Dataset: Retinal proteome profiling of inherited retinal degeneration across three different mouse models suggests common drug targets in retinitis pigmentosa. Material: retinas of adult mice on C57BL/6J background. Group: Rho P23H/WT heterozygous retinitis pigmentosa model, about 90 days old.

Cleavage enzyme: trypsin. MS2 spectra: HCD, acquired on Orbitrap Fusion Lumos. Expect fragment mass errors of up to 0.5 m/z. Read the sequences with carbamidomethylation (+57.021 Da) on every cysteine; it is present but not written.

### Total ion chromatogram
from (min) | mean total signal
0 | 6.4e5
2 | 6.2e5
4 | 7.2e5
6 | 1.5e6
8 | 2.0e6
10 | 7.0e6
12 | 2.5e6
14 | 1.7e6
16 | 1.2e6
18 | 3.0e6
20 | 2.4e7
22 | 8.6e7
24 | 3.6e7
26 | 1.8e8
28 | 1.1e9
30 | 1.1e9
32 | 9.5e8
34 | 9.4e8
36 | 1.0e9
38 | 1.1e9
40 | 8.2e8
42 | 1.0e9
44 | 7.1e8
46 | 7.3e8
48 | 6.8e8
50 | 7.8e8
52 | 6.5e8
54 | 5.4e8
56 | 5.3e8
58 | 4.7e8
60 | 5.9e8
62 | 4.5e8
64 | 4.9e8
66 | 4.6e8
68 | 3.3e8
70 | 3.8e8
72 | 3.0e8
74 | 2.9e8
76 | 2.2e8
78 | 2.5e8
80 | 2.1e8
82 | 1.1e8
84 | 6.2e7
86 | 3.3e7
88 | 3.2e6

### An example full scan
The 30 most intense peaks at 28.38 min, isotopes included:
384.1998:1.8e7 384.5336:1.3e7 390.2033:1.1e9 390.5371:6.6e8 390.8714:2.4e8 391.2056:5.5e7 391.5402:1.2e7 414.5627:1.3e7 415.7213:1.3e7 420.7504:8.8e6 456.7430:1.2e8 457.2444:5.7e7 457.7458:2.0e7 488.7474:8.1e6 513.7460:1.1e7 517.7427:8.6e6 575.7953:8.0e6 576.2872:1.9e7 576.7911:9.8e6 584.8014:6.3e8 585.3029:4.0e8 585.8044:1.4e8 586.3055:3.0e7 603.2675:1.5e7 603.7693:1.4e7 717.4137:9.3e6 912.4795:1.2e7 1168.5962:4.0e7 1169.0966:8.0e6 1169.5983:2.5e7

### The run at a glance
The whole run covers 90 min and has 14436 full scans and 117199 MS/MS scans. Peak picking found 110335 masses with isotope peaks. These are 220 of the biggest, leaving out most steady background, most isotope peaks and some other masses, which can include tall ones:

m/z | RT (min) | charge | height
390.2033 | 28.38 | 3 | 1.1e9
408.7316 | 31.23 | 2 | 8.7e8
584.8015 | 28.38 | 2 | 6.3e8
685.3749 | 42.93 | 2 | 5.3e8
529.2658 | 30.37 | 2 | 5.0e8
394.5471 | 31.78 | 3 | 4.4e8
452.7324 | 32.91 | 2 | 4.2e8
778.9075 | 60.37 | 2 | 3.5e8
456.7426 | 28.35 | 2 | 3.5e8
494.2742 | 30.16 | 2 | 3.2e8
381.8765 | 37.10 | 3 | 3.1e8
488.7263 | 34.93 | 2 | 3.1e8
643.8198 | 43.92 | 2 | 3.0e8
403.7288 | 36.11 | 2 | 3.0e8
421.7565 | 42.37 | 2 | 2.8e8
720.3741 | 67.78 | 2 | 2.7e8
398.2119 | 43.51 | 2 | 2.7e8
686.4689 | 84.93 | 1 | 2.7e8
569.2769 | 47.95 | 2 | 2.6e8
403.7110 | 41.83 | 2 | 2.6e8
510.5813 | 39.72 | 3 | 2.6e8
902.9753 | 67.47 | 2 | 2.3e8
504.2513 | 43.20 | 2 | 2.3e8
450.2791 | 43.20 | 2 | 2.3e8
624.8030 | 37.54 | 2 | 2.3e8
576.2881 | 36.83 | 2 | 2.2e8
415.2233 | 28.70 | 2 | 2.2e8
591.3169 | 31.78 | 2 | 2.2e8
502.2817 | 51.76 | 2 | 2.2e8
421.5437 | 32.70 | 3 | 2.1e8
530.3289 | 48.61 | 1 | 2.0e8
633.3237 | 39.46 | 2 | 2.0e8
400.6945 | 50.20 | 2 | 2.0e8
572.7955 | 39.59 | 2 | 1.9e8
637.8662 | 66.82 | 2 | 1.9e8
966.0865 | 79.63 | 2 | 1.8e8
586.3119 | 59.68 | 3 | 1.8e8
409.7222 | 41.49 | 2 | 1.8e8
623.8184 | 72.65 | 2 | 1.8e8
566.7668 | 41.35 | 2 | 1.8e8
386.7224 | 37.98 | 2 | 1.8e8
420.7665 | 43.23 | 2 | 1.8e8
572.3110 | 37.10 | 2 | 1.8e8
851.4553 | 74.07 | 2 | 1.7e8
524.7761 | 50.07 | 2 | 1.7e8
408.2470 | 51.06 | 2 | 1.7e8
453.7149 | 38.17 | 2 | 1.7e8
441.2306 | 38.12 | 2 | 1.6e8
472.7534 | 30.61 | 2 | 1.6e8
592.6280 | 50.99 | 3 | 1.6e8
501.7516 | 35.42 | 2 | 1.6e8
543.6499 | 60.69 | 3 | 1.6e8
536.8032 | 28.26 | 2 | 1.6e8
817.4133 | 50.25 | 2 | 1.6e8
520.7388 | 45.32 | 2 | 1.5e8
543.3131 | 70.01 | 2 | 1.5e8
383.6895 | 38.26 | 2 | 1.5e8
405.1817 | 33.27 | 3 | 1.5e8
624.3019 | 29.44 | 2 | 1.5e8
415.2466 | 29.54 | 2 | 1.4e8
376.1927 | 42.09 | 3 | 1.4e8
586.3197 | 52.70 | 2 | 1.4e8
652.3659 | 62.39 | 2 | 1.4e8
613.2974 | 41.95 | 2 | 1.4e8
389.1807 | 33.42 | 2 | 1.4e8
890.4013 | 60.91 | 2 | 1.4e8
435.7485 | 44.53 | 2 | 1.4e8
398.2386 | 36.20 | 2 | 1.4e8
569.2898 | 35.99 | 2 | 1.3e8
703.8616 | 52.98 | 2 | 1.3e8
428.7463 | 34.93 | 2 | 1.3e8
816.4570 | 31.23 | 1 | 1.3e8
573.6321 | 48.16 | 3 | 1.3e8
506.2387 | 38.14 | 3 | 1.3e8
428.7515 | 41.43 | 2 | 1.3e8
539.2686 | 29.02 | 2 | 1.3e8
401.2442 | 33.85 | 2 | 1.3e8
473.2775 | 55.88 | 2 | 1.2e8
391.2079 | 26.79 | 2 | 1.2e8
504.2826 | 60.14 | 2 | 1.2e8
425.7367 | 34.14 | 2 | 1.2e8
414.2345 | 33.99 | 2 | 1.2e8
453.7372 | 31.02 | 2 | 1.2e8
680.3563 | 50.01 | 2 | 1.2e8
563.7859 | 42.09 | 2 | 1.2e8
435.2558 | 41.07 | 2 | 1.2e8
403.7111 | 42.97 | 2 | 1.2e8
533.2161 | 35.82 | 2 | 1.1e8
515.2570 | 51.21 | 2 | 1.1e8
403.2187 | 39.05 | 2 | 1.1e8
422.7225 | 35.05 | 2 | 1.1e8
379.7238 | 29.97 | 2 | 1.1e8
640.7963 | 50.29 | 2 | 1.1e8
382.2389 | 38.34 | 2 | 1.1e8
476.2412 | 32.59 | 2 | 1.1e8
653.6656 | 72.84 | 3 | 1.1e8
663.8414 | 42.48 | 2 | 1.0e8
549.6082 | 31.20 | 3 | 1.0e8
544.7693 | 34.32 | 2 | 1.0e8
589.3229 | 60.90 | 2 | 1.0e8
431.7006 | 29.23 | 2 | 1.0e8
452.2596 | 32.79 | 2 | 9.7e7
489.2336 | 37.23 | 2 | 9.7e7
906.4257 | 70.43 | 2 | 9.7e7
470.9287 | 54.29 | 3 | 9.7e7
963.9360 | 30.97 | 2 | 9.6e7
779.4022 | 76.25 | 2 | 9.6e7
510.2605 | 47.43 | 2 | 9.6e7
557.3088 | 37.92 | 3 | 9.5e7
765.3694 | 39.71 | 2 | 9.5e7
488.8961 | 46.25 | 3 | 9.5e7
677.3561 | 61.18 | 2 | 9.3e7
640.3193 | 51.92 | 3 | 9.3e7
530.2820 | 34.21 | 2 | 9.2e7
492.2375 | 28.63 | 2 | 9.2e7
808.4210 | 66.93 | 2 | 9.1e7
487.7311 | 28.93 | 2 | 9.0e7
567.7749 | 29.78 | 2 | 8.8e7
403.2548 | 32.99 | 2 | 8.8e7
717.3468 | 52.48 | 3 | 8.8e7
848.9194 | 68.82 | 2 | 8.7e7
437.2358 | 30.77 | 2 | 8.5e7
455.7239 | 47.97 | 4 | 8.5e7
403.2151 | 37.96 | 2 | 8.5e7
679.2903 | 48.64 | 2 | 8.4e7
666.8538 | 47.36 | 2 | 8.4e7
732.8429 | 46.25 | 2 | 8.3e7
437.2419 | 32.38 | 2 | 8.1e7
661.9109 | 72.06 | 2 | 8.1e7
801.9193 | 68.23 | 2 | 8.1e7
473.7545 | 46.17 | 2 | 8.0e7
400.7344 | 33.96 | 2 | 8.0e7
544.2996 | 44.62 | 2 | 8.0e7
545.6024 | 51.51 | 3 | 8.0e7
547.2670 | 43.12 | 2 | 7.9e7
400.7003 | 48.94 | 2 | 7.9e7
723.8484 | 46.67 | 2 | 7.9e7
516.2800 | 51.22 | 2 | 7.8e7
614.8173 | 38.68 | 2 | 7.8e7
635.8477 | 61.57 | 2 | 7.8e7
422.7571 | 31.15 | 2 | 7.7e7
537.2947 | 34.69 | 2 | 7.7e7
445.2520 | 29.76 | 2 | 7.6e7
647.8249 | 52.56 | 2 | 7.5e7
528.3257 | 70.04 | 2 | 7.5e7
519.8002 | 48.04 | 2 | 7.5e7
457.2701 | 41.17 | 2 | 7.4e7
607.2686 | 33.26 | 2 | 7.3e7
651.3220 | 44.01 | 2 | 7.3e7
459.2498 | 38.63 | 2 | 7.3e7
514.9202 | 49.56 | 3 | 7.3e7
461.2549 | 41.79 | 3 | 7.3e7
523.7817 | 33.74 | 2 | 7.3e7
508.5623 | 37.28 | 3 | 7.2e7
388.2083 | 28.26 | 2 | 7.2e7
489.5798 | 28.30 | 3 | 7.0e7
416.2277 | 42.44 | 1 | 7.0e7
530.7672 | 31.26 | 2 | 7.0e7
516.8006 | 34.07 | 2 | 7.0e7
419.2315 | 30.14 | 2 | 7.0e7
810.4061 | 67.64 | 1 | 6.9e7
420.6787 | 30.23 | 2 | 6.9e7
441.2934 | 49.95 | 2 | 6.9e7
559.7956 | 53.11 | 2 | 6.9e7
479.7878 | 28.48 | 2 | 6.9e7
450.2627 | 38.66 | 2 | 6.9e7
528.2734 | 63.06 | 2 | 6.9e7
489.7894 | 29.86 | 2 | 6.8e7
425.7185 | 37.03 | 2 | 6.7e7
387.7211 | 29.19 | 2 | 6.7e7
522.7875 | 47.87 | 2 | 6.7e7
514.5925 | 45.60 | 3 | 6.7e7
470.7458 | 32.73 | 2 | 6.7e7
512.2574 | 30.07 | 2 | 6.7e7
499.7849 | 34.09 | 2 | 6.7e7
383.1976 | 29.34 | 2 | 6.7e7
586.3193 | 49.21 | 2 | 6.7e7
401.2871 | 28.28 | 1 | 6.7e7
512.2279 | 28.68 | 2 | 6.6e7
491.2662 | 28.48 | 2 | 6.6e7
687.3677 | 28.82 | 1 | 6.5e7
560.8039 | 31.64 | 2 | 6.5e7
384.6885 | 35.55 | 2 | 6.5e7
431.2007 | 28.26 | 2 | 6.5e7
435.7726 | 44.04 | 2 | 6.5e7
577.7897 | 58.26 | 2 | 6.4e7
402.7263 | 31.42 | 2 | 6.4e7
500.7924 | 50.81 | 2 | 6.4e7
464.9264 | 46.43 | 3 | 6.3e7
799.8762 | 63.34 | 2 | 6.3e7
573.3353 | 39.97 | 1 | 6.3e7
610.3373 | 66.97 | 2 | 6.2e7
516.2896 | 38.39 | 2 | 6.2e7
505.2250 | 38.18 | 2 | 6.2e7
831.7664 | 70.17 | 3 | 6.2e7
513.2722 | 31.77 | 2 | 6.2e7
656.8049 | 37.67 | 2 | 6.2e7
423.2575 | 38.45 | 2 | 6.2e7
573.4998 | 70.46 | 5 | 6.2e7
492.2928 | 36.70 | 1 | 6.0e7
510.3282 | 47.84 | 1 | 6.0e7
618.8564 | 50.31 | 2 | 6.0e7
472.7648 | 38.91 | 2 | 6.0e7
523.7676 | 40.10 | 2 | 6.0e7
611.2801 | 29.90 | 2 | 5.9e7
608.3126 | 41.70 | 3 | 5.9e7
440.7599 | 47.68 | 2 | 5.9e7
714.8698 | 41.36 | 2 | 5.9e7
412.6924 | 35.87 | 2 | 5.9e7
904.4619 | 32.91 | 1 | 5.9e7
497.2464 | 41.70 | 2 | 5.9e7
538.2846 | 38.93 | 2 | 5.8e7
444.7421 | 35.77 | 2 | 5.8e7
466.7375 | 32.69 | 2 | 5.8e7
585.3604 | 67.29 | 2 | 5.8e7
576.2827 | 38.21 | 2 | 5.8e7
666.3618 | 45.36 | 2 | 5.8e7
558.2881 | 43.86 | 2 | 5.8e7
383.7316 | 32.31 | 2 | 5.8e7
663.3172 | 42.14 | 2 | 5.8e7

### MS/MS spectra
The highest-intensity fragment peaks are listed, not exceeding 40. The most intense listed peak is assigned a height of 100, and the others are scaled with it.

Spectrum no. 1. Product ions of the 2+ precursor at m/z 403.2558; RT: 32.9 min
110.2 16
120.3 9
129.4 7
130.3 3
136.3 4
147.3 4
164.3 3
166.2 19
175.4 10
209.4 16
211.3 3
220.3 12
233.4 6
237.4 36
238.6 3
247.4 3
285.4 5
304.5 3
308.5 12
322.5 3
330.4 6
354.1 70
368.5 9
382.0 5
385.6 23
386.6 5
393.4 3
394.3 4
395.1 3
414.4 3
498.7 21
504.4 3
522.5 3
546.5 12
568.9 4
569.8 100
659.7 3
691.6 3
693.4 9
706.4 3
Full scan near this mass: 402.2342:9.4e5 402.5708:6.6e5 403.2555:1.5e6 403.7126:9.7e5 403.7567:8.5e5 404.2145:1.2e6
Explained peaks:
175.4  y1
385.6  y3
498.7  y4
569.8  y5
354.1  y6^2+
237.4  b2
308.5  b3
368.5  y3-NH3
220.3  b2-NH3
209.4  a2
110.2  imm(H)
386.6  y3 M+1
Ranking: {"VHAIPLR": "95%"}
Source protein: Guanine nucleotide-binding protein G(I)/G(S)/G(T) subunit beta-1 (Gnb1, P62874) (or a close relative)

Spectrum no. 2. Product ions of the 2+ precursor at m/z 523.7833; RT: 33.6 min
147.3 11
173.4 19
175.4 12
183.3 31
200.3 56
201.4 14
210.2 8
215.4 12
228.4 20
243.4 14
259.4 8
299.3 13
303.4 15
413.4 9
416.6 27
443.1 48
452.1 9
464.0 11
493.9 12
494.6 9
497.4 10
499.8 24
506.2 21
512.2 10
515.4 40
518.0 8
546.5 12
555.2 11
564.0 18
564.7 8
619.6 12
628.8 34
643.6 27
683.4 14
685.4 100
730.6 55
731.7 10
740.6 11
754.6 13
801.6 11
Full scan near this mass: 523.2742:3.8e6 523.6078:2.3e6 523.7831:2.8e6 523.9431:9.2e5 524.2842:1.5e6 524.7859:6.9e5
Explained peaks:
175.4  y1
303.4  y2
416.6  y3
643.6  y5
730.6  y6
801.6  y7
452.1  y8^2+
443.1  y8-H2O^2+
228.4  b3-H2O
299.3  b4-H2O
731.7  y6 M+1
Ranking: {"GSTASQVLQR": "99%"}
Source protein: Solute carrier family 25 member 3 (Slc25a3, Q8VEM8)

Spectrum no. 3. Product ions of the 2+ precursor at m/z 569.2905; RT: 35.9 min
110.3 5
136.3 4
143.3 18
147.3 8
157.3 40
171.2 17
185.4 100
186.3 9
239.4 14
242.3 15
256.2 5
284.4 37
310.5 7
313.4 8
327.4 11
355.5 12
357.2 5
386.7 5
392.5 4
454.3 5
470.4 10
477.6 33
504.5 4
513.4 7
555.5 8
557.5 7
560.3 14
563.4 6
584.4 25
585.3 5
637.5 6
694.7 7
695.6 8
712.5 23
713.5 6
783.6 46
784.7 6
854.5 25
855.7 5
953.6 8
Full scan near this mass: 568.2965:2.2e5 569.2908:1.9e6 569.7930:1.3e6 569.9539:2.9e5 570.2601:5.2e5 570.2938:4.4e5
Explained peaks:
147.3  y1
310.5  y2
470.4  y3
584.4  y4
712.5  y5
783.6  y6
392.5  y6^2+
854.5  y7
953.6  y8
477.6  y8^2+
185.4  b2
284.4  b3
355.5  b4
695.6  y5-NH3
157.3  a2
327.4  a4
560.3  prec-H2O^2+
136.3  imm(Y)
585.3  y4 M+1
713.5  y5 M+1
784.7  y6 M+1
Ranking: {"IAVAAQNCYK": "99%"}
Source protein: Triosephosphate isomerase (Tpi1, P17751)

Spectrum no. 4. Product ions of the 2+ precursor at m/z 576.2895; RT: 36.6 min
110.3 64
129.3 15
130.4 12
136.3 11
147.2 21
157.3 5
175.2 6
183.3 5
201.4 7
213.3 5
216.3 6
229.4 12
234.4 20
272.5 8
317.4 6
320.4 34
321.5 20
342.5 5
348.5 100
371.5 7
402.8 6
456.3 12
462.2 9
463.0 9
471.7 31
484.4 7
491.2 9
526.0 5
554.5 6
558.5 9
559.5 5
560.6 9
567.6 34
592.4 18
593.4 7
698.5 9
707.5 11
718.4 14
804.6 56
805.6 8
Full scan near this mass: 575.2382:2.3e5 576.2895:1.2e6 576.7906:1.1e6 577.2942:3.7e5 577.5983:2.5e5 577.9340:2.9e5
Explained peaks:
147.2  y1
234.4  y2
592.4  y6
707.5  y7
804.6  y8
402.8  y8^2+
471.7  y9^2+
348.5  b3
718.4  b7
129.3  y1-H2O
216.3  y2-H2O
183.3  a2
320.4  a3
567.6  prec-H2O^2+
110.3  imm(H)
593.4  y6 M+1
805.6  y8 M+1
Ranking: {"[-17.0265]-QVHPDTGISSK": "99%"}
Source protein: Histone H2B type 1-C/E/G (H2bc4, Q6ZWY9) (or a close relative)

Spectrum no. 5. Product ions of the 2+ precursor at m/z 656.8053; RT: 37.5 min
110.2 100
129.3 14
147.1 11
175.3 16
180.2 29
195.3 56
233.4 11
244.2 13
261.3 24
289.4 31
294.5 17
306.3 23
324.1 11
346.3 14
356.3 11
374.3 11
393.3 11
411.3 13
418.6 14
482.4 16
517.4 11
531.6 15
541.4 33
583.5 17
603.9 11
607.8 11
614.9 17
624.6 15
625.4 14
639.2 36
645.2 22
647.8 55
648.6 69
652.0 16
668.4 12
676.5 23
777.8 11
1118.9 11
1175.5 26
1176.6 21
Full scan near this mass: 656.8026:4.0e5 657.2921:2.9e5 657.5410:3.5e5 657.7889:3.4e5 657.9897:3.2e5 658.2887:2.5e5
Explained peaks:
175.3  y1
289.4  y2
418.6  y3
531.6  y4
1118.9  y9
1175.5  y10
195.3  b2
324.1  b3
411.3  b4
482.4  b5
668.4  b6
306.3  b3-H2O
393.3  b4-H2O
647.8  prec-H2O^2+
1176.6  y10 M+1
Ranking: {"HGESAWNLENR": "99%"}
Source protein: Phosphoglycerate mutase 1 (Pgam1, Q9DBJ1)

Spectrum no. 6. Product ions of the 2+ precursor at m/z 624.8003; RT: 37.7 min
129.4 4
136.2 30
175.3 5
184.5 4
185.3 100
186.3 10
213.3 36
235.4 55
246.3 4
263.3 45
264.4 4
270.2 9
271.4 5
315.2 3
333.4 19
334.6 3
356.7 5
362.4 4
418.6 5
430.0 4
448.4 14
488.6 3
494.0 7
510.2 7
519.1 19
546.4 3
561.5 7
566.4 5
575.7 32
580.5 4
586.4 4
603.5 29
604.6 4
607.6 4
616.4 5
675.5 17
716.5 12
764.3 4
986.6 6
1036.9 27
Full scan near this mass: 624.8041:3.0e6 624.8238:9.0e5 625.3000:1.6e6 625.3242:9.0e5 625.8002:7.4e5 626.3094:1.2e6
Explained peaks:
175.3  y1
246.3  y2
333.4  y3
448.4  y4
561.5  y5
675.5  y6
519.1  y10^2+
575.7  y11^2+
213.3  b2
270.2  b3
566.4  y11-H2O^2+
986.6  b10-NH3
185.3  a2
546.4  a6
Ranking: {"VIGSGCNLDSAR": "99%"}
Source protein: L-lactate dehydrogenase A chain (Ldha, P06151) (or a close relative)

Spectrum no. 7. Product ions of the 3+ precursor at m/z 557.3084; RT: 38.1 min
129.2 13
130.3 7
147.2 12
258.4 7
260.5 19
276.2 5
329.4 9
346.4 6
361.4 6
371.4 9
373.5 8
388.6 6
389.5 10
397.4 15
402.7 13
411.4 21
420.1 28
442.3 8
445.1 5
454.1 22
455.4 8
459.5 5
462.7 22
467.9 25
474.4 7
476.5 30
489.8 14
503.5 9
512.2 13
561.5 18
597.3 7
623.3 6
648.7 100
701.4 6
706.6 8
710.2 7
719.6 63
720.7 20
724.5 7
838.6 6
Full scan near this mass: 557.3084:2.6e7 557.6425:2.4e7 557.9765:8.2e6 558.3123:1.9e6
Explained peaks:
147.2  y1
260.5  y2
373.5  y3
561.5  y5
648.7  y6
719.6  y7
623.3  b5
724.5  b6
838.6  b7
420.1  b7^2+
476.5  b8^2+
512.2  b9^2+
129.2  y1-H2O
361.4  b3-H2O
720.7  y7 M+1
Ranking: {"IKHEDTNLASSTIIK": "99%"}
Source protein: S-arrestin (Sag, P20443)

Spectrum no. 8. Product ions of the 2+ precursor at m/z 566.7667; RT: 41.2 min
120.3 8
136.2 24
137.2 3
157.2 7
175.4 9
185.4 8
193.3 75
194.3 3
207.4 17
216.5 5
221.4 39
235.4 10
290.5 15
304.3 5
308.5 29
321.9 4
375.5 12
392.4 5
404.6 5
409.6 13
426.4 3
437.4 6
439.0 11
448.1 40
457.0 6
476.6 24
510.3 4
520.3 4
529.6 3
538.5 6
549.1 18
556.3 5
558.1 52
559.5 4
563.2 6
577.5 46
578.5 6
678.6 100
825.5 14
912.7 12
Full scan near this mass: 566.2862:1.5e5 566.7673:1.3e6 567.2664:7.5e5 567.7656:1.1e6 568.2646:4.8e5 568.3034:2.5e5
Explained peaks:
175.4  y1
304.3  y2
375.5  y3
476.6  y4
577.5  y5
678.6  y6
825.5  y7
912.7  y8
457.0  y8^2+
221.4  b2
308.5  b3
556.3  b5
157.2  y1-H2O
559.5  y5-H2O
448.1  y8-H2O^2+
290.5  b3-H2O
437.4  b4-H2O
193.3  a2
558.1  prec-H2O^2+
120.3  imm(F)
136.2  imm(Y)
578.5  y5 M+1
Ranking: {"GYSFTTTAER": "99%"}
Source protein: Actin, cytoplasmic 1 (Actb, P60710) (or a close relative)

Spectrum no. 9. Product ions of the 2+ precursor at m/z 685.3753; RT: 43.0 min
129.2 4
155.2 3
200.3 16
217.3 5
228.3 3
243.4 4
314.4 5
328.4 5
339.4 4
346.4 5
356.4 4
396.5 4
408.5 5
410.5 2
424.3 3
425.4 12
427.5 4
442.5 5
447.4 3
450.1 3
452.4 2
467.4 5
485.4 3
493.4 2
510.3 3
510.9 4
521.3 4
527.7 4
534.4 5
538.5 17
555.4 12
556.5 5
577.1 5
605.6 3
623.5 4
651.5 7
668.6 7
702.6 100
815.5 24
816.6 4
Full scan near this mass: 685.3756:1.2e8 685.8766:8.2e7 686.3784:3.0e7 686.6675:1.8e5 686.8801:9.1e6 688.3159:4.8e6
Explained peaks:
346.4  y4
447.4  y5
534.4  y6
605.6  y7
702.6  y8
815.5  y9
408.5  y9^2+
200.3  b3
442.5  b5
555.4  b6
668.6  b7
424.3  b5-H2O
425.4  b5-NH3
538.5  b6-NH3
651.5  b7-NH3
556.5  b6 M+1
816.6  y9 M+1
Ranking: {"GAAQNIIPASTGAAK": "99%"}
Source protein: Glyceraldehyde-3-phosphate dehydrogenase (Gapdh, P16858)

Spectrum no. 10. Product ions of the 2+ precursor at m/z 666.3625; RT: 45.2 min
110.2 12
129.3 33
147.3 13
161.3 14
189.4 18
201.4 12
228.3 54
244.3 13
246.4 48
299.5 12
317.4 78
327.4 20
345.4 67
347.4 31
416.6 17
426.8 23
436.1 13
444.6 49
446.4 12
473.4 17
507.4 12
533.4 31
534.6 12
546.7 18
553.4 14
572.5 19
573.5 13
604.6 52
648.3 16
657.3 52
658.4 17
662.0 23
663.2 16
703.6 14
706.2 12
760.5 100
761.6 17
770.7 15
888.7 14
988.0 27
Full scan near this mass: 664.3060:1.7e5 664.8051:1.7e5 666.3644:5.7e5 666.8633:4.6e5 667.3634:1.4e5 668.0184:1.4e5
Explained peaks:
147.3  y1
347.4  y3
446.4  y4
533.4  y5
604.6  y6
703.6  y7
760.5  y8
888.7  y9
988.0  y10
189.4  b2
246.4  b3
345.4  b4
444.6  b5
572.5  b6
129.3  y1-H2O
228.3  b3-H2O
327.4  b4-H2O
161.3  a2
317.4  a4
416.6  a5
657.3  prec-H2O^2+
534.6  y5 M+1
761.6  y8 M+1
Ranking: {"TSGVVQGVASVAEK": "99%"}
Source protein: Beta-synuclein (Sncb, Q91ZZ3)

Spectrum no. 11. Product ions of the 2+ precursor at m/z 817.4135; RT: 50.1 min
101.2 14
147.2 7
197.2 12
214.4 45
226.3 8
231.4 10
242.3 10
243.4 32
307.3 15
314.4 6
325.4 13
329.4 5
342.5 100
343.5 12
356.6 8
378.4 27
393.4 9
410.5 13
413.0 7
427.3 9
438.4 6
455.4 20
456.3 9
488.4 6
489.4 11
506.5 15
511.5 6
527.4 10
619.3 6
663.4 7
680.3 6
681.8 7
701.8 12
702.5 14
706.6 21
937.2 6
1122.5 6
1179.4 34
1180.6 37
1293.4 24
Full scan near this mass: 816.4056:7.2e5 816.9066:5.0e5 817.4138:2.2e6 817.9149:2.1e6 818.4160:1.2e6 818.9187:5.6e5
Explained peaks:
147.2  y1
307.3  y2
378.4  y3
506.5  y4
619.3  y5
706.6  y6
214.4  b2
342.5  b3
455.4  b4
488.4  y4-H2O
489.4  y4-NH3
197.2  b2-NH3
325.4  b3-NH3
438.4  b4-NH3
681.8  b7-NH3
314.4  a3
427.3  a4
Ranking: {"VNQIGSVTESLQACK": "60%", "VNQIGSVTESIQACK": "35%"}
Source protein: Alpha-enolase (Eno1, P17182) (or a close relative)

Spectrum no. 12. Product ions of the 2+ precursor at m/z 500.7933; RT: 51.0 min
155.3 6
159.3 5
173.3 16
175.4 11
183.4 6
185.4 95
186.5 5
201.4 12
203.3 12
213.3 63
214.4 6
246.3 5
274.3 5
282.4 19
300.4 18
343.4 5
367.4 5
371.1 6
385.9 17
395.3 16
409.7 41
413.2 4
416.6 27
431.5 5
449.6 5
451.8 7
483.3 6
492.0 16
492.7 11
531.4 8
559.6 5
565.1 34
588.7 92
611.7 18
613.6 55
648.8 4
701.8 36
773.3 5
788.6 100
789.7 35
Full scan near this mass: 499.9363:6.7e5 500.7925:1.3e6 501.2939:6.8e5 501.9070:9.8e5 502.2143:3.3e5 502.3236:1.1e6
Explained peaks:
175.4  y1
246.3  y2
416.6  y4
531.4  y5
588.7  y6
701.8  y7
788.6  y8
213.3  b2
300.4  b3
282.4  b3-H2O
185.4  a2
492.0  prec-H2O^2+
789.7  y8 M+1
Ranking: {"VLSIGDGIAR": "99%"}
Source protein: ATP synthase F(1) complex subunit alpha, mitochondrial (Atp5f1a, Q03265)

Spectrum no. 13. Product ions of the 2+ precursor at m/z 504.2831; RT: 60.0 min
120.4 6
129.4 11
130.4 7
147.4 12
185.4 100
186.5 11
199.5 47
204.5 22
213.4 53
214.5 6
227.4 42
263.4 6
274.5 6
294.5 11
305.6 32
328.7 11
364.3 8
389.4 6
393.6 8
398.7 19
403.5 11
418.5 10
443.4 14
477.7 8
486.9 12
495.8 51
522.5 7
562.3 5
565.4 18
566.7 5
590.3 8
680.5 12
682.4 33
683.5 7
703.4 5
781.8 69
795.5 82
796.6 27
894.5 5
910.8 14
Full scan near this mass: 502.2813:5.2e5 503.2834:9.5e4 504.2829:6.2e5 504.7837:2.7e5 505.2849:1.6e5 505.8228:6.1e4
Explained peaks:
147.4  y1
294.5  y2
393.6  y3
522.5  y4
682.4  y5
795.5  y6
213.4  b2
129.4  y1-H2O
389.4  y6-H2O^2+
185.4  a2
495.8  prec-H2O^2+
120.4  imm(F)
683.5  y5 M+1
796.6  y6 M+1
Ranking: {"LVLCEVFK": "99%"}
Source protein: Glutamine synthetase (Glul, P15105)

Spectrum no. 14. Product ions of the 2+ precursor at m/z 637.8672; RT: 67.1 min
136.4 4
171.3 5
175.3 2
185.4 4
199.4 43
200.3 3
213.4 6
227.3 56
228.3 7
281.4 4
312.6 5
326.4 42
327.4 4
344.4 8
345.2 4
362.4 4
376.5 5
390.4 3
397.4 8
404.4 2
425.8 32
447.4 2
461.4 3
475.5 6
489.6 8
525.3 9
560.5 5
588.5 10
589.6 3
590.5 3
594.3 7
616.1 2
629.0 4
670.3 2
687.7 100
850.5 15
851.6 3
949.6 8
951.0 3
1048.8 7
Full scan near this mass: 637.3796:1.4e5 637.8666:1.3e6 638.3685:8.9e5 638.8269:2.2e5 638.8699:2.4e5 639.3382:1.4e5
Explained peaks:
175.3  y1
404.4  y3
590.5  y4
687.7  y5
344.4  y5^2+
850.5  y6
425.8  y6^2+
949.6  y7
475.5  y7^2+
1048.8  y8
525.3  y8^2+
227.3  b2
326.4  b3
588.5  b5
199.4  a2
397.4  a4
560.5  a5
629.0  prec-H2O^2+
589.6  b5 M+1
851.6  y6 M+1
Ranking: {"LLVVYPWTQR": "99%"}
Source protein: Beta-globin (Hbb-bs, A8DUK4) (or a close relative)

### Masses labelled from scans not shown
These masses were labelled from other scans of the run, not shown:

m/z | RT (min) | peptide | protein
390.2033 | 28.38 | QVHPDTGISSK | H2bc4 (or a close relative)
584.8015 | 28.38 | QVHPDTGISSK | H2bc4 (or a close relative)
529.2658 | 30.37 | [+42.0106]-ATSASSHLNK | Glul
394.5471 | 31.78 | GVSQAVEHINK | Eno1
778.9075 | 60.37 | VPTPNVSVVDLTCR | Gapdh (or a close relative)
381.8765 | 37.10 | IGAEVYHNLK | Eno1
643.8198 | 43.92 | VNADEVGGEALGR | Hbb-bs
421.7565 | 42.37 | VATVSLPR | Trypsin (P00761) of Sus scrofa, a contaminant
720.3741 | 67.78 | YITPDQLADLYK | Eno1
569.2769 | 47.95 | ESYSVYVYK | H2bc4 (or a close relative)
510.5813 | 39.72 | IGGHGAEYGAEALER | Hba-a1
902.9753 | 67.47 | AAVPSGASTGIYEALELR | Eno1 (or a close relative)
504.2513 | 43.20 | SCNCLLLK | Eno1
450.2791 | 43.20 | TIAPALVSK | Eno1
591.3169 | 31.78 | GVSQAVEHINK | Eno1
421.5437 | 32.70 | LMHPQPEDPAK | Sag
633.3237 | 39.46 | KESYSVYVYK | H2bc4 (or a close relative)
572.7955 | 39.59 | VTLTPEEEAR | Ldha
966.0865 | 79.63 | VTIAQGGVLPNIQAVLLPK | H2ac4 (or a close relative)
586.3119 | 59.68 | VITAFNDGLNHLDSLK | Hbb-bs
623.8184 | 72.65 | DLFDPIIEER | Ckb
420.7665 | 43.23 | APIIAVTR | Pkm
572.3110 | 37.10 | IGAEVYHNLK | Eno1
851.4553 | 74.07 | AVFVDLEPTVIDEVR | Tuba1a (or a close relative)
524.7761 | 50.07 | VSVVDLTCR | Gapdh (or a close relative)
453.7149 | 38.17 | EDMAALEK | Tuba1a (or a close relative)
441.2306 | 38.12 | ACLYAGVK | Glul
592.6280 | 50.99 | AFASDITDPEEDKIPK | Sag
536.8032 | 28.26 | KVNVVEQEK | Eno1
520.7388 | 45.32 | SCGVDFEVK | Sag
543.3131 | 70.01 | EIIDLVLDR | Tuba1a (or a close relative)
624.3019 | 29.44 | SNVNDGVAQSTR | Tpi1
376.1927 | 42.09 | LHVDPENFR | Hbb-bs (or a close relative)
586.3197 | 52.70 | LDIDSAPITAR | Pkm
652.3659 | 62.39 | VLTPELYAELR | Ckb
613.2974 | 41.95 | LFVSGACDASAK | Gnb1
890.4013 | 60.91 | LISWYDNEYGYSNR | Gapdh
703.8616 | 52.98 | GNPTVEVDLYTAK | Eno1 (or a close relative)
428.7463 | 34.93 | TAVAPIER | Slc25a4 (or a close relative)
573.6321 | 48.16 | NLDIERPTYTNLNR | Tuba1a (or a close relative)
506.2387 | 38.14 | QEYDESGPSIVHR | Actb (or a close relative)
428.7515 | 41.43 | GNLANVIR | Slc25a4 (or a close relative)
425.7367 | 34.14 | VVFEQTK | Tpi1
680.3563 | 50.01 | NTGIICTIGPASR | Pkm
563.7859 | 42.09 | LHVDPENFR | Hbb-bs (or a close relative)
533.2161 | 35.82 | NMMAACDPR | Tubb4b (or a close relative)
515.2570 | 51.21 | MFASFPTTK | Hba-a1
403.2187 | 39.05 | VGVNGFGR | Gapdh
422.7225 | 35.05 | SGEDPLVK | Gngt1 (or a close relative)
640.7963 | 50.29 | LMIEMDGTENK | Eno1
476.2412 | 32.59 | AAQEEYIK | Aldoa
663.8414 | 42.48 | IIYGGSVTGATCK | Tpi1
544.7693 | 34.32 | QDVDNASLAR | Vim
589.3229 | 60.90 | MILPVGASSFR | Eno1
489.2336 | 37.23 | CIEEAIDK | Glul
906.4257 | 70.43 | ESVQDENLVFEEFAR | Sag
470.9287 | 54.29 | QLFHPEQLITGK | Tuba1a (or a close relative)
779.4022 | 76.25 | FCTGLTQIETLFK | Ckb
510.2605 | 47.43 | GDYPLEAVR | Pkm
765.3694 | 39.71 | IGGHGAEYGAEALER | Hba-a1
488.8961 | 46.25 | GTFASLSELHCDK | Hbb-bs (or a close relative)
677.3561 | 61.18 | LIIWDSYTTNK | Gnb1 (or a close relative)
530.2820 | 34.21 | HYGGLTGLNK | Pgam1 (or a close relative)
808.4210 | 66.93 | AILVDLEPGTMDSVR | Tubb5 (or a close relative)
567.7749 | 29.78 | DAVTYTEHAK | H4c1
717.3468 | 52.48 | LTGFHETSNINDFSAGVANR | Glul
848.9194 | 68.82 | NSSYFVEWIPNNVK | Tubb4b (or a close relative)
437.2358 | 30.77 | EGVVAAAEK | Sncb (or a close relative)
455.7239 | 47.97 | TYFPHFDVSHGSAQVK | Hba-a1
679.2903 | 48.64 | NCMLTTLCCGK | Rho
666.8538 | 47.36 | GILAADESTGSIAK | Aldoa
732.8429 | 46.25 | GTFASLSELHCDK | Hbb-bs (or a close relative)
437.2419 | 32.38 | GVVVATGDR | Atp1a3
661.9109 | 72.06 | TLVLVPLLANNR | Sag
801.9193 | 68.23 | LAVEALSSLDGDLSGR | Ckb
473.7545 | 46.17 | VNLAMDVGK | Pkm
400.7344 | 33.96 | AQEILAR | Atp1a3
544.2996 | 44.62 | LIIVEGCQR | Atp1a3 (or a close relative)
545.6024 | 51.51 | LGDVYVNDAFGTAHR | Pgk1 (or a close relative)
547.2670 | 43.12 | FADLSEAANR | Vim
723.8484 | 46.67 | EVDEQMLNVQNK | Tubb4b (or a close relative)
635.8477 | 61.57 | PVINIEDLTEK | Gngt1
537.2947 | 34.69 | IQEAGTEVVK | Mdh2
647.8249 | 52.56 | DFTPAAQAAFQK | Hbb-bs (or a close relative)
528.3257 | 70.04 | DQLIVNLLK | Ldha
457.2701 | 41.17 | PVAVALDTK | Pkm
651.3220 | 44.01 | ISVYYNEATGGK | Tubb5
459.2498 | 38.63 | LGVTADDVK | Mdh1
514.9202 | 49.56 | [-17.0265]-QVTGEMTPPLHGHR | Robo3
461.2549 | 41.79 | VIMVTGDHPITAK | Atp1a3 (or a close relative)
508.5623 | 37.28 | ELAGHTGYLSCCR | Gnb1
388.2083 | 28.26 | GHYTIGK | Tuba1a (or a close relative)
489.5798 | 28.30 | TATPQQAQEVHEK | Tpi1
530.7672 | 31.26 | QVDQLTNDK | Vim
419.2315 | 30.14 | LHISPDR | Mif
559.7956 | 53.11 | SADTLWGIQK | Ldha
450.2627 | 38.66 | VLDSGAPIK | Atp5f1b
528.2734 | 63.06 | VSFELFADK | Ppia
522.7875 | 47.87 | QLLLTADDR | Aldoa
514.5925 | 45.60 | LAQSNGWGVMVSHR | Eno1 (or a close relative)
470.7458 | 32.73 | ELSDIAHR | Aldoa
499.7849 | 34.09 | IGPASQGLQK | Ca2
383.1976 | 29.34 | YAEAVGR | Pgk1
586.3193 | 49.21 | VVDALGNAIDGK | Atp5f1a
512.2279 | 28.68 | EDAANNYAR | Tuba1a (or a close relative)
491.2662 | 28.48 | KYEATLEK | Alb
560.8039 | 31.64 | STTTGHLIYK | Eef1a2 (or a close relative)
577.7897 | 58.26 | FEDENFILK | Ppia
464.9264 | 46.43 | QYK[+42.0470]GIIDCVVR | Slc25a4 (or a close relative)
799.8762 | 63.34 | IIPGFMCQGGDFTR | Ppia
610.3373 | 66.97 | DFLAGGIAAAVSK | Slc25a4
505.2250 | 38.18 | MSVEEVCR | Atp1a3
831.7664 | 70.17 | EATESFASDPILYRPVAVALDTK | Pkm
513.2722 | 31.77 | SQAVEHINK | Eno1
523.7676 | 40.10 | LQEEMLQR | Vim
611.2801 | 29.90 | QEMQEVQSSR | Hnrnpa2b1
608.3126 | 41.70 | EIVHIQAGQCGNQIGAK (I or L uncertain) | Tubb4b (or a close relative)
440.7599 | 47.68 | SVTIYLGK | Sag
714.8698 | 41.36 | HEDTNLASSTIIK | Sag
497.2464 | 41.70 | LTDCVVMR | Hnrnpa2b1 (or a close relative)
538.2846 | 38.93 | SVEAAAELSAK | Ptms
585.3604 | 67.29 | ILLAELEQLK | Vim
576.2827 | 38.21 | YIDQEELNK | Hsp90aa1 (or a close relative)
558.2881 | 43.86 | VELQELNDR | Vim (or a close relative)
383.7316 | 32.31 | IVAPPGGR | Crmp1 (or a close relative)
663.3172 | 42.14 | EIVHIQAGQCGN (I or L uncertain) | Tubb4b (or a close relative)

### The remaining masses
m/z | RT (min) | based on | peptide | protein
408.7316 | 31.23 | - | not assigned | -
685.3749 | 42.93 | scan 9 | GAAQNIIPASTGAAK | Gapdh
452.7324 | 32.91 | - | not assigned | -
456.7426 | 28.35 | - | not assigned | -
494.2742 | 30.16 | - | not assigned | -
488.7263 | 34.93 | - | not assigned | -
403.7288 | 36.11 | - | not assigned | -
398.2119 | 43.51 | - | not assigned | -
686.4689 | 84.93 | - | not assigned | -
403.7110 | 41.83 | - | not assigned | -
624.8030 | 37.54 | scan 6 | VIGSGCNLDSAR | Ldha (or a close relative)
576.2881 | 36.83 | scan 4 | [-17.0265]-QVHPDTGISSK | H2bc4 (or a close relative)
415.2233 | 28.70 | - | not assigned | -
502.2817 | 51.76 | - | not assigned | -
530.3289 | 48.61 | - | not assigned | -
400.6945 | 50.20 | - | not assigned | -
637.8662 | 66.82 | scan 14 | LLVVYPWTQR | Hbb-bs (or a close relative)
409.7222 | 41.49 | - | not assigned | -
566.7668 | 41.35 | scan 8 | GYSFTTTAER | Actb (or a close relative)
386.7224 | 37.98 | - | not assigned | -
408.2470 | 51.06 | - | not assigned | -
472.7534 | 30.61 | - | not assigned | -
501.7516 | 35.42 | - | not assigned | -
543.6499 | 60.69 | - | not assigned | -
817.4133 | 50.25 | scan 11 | VNQIGSVTESLQACK (I or L uncertain) | Eno1 (or a close relative)
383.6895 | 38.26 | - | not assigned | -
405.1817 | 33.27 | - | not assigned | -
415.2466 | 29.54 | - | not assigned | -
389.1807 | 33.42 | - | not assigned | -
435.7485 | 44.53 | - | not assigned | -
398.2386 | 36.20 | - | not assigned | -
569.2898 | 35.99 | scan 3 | IAVAAQNCYK | Tpi1
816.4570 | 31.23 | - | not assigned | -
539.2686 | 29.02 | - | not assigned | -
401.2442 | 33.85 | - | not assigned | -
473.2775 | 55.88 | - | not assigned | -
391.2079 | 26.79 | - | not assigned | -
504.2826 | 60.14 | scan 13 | LVLCEVFK | Glul
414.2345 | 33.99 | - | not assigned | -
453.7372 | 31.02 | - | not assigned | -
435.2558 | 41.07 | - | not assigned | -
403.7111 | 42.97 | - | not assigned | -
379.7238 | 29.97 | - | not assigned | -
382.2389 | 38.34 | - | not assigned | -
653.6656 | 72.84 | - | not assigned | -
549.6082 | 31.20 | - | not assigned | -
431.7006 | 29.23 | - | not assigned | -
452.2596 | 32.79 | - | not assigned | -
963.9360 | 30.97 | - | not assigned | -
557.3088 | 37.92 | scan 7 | IKHEDTNLASSTIIK | Sag
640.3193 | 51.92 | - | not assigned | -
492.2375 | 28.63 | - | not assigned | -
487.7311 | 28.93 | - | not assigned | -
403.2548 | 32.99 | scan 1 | VHAIPLR | Gnb1 (or a close relative)
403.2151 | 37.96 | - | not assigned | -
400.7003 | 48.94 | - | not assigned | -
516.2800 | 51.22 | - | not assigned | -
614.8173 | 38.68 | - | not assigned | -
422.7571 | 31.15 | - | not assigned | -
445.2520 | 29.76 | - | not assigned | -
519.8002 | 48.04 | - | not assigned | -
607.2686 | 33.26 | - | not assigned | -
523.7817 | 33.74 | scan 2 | GSTASQVLQR | Slc25a3
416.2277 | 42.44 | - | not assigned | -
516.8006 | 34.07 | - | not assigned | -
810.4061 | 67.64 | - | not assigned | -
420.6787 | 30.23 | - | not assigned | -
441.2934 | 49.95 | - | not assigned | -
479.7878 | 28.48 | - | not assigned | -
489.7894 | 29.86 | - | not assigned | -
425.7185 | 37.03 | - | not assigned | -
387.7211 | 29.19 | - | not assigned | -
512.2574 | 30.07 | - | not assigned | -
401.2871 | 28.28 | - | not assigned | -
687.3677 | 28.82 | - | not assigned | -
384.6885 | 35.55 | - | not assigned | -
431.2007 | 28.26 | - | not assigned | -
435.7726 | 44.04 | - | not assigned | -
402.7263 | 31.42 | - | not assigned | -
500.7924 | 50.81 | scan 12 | VLSIGDGIAR | Atp5f1a
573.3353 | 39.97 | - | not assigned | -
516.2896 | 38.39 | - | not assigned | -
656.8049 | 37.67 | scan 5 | HGESAWNLENR | Pgam1
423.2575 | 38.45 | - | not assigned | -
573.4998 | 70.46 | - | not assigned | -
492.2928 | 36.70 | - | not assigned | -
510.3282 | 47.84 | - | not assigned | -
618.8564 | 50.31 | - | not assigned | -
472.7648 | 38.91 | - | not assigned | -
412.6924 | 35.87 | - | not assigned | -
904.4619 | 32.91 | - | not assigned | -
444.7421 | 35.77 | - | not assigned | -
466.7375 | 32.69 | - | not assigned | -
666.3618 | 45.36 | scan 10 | TSGVVQGVASVAEK | Sncb

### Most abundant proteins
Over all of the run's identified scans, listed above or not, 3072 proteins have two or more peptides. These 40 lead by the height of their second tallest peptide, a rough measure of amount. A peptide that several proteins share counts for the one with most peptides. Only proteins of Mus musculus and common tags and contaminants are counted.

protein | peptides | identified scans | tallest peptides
Histone H2B type 1-C/E/G (H2bc4, Q6ZWY9) (or a close relative) | 14 | 93 | 1.1e9 6.4e8 2.6e8
Histone H2A type 1-B (H2ac4, C0HKE1) (or a close relative) | 9 | 34 | 7.4e8 6.3e8 1.8e8
Glyceraldehyde-3-phosphate dehydrogenase (Gapdh, P16858) | 49 | 214 | 5.3e8 3.5e8 2.2e8
Alpha-enolase (Eno1, P17182) | 49 | 251 | 2.7e8 2.3e8 2.3e8
L-lactate dehydrogenase A chain (Ldha, P06151) | 27 | 69 | 2.3e8 1.9e8 7.5e7
Beta-globin (Hbb-bs, A8DUK4) | 22 | 68 | 3.0e8 1.9e8 1.8e8
Tubulin alpha-1A chain (Tuba1a, P68369) (or a close relative) | 47 | 143 | 1.7e8 1.7e8 1.6e8
S-arrestin (Sag, P20443) | 39 | 128 | 2.1e8 1.6e8 1.5e8
Actin, cytoplasmic 1 (Actb, P60710) | 29 | 115 | 1.8e8 1.6e8 1.5e8
Glutamine synthetase (Glul, P15105) | 25 | 75 | 5.0e8 1.6e8 1.2e8
Pyruvate kinase PKM (Pkm, P52480) | 64 | 176 | 1.8e8 1.4e8 1.4e8
Creatine kinase B-type (Ckb, Q04447) | 32 | 159 | 1.8e8 1.4e8 1.3e8
Guanine nucleotide-binding protein G(I)/G(S)/G(T) subunit beta-1 (Gnb1, P62874) | 33 | 91 | 2.0e8 1.4e8 9.3e7
Triosephosphate isomerase (Tpi1, P17751) | 23 | 61 | 1.5e8 1.3e8 1.2e8
ADP/ATP translocase 1 (Slc25a4, P48962) | 26 | 50 | 1.3e8 1.3e8 8.3e7
Tubulin beta-4B chain (Tubb4b, P68372) | 51 | 161 | 1.1e8 1.1e8 9.7e7
Fructose-bisphosphate aldolase A (Aldoa, P05064) | 32 | 85 | 1.7e8 1.1e8 8.4e7
Alpha globin 1 (Hba-a1, Q91VB8) | 20 | 49 | 2.6e8 1.1e8 8.5e7
Trypsin (P00761, Sus scrofa), a common contaminant | 12 | 26 | 2.8e8 1.1e8 5.4e7
14-3-3 protein epsilon (Ywhae, P62259) | 20 | 60 | 1.1e8 9.3e7 4.0e7
Phosphoglycerate mutase 1 (Pgam1, Q9DBJ1) | 25 | 63 | 1.7e8 9.2e7 6.2e7
Histone H4 (H4c1, P62806) | 9 | 17 | 8.8e7 8.3e7 4.8e7
Sodium/potassium-transporting ATPase subunit alpha-3 (Atp1a3, Q6PIC6) | 55 | 125 | 8.1e7 8.0e7 8.0e7
Vimentin (Vim, P20152) | 40 | 85 | 1.0e8 7.9e7 7.0e7
Guanine nucleotide-binding protein G(T) subunit gamma-T1 (Gngt1, Q61012) | 6 | 10 | 1.1e8 7.8e7 4.4e7
Tubulin beta-5 chain (Tubb5, P99024) | 6 | 25 | 9.1e7 7.3e7 3.9e7
Phosphoglycerate kinase 1 (Pgk1, P09411) | 34 | 85 | 8.0e7 6.7e7 5.0e7
Malate dehydrogenase, cytoplasmic (Mdh1, P14152) | 23 | 40 | 7.3e7 6.6e7 3.5e7
Elongation factor 1-alpha 2 (Eef1a2, P62631) | 23 | 41 | 7.4e7 6.5e7 4.6e7
ATP synthase F(1) complex subunit alpha, mitochondrial (Atp5f1a, Q03265) | 37 | 72 | 6.7e7 6.4e7 4.7e7
Peptidyl-prolyl cis-trans isomerase A (Ppia, P17742) | 20 | 49 | 6.9e7 6.4e7 6.3e7
ATP synthase F(1) complex catalytic subunit beta, mitochondrial (Atp5f1b, P56480) | 34 | 130 | 6.9e7 6.1e7 5.5e7
Heterogeneous nuclear ribonucleoproteins A2/B1 (Hnrnpa2b1, O88569) | 27 | 57 | 5.9e7 5.9e7 5.6e7
Beta-synuclein (Sncb, Q91ZZ3) | 16 | 23 | 8.5e7 5.8e7 5.2e7
Guanine nucleotide-binding protein G(t) subunit alpha-1 (Gnat1, P20612) | 18 | 47 | 7.5e7 5.4e7 1.9e7
Rhodopsin (Rho, P15409) | 8 | 24 | 8.4e7 5.4e7 2.4e7
Macrophage migration inhibitory factor (Mif, P34884) | 5 | 12 | 7.0e7 5.3e7 2.4e7
14-3-3 protein zeta/delta (Ywhaz, P63101) | 15 | 47 | 4.9e7 4.9e7 2.8e7
Heat shock protein HSP 90-alpha (Hsp90aa1, P07901) | 49 | 87 | 5.8e7 4.7e7 3.8e7
Calmodulin-1 (Calm1, P0DP26) | 12 | 36 | 5.5e7 4.7e7 4.5e7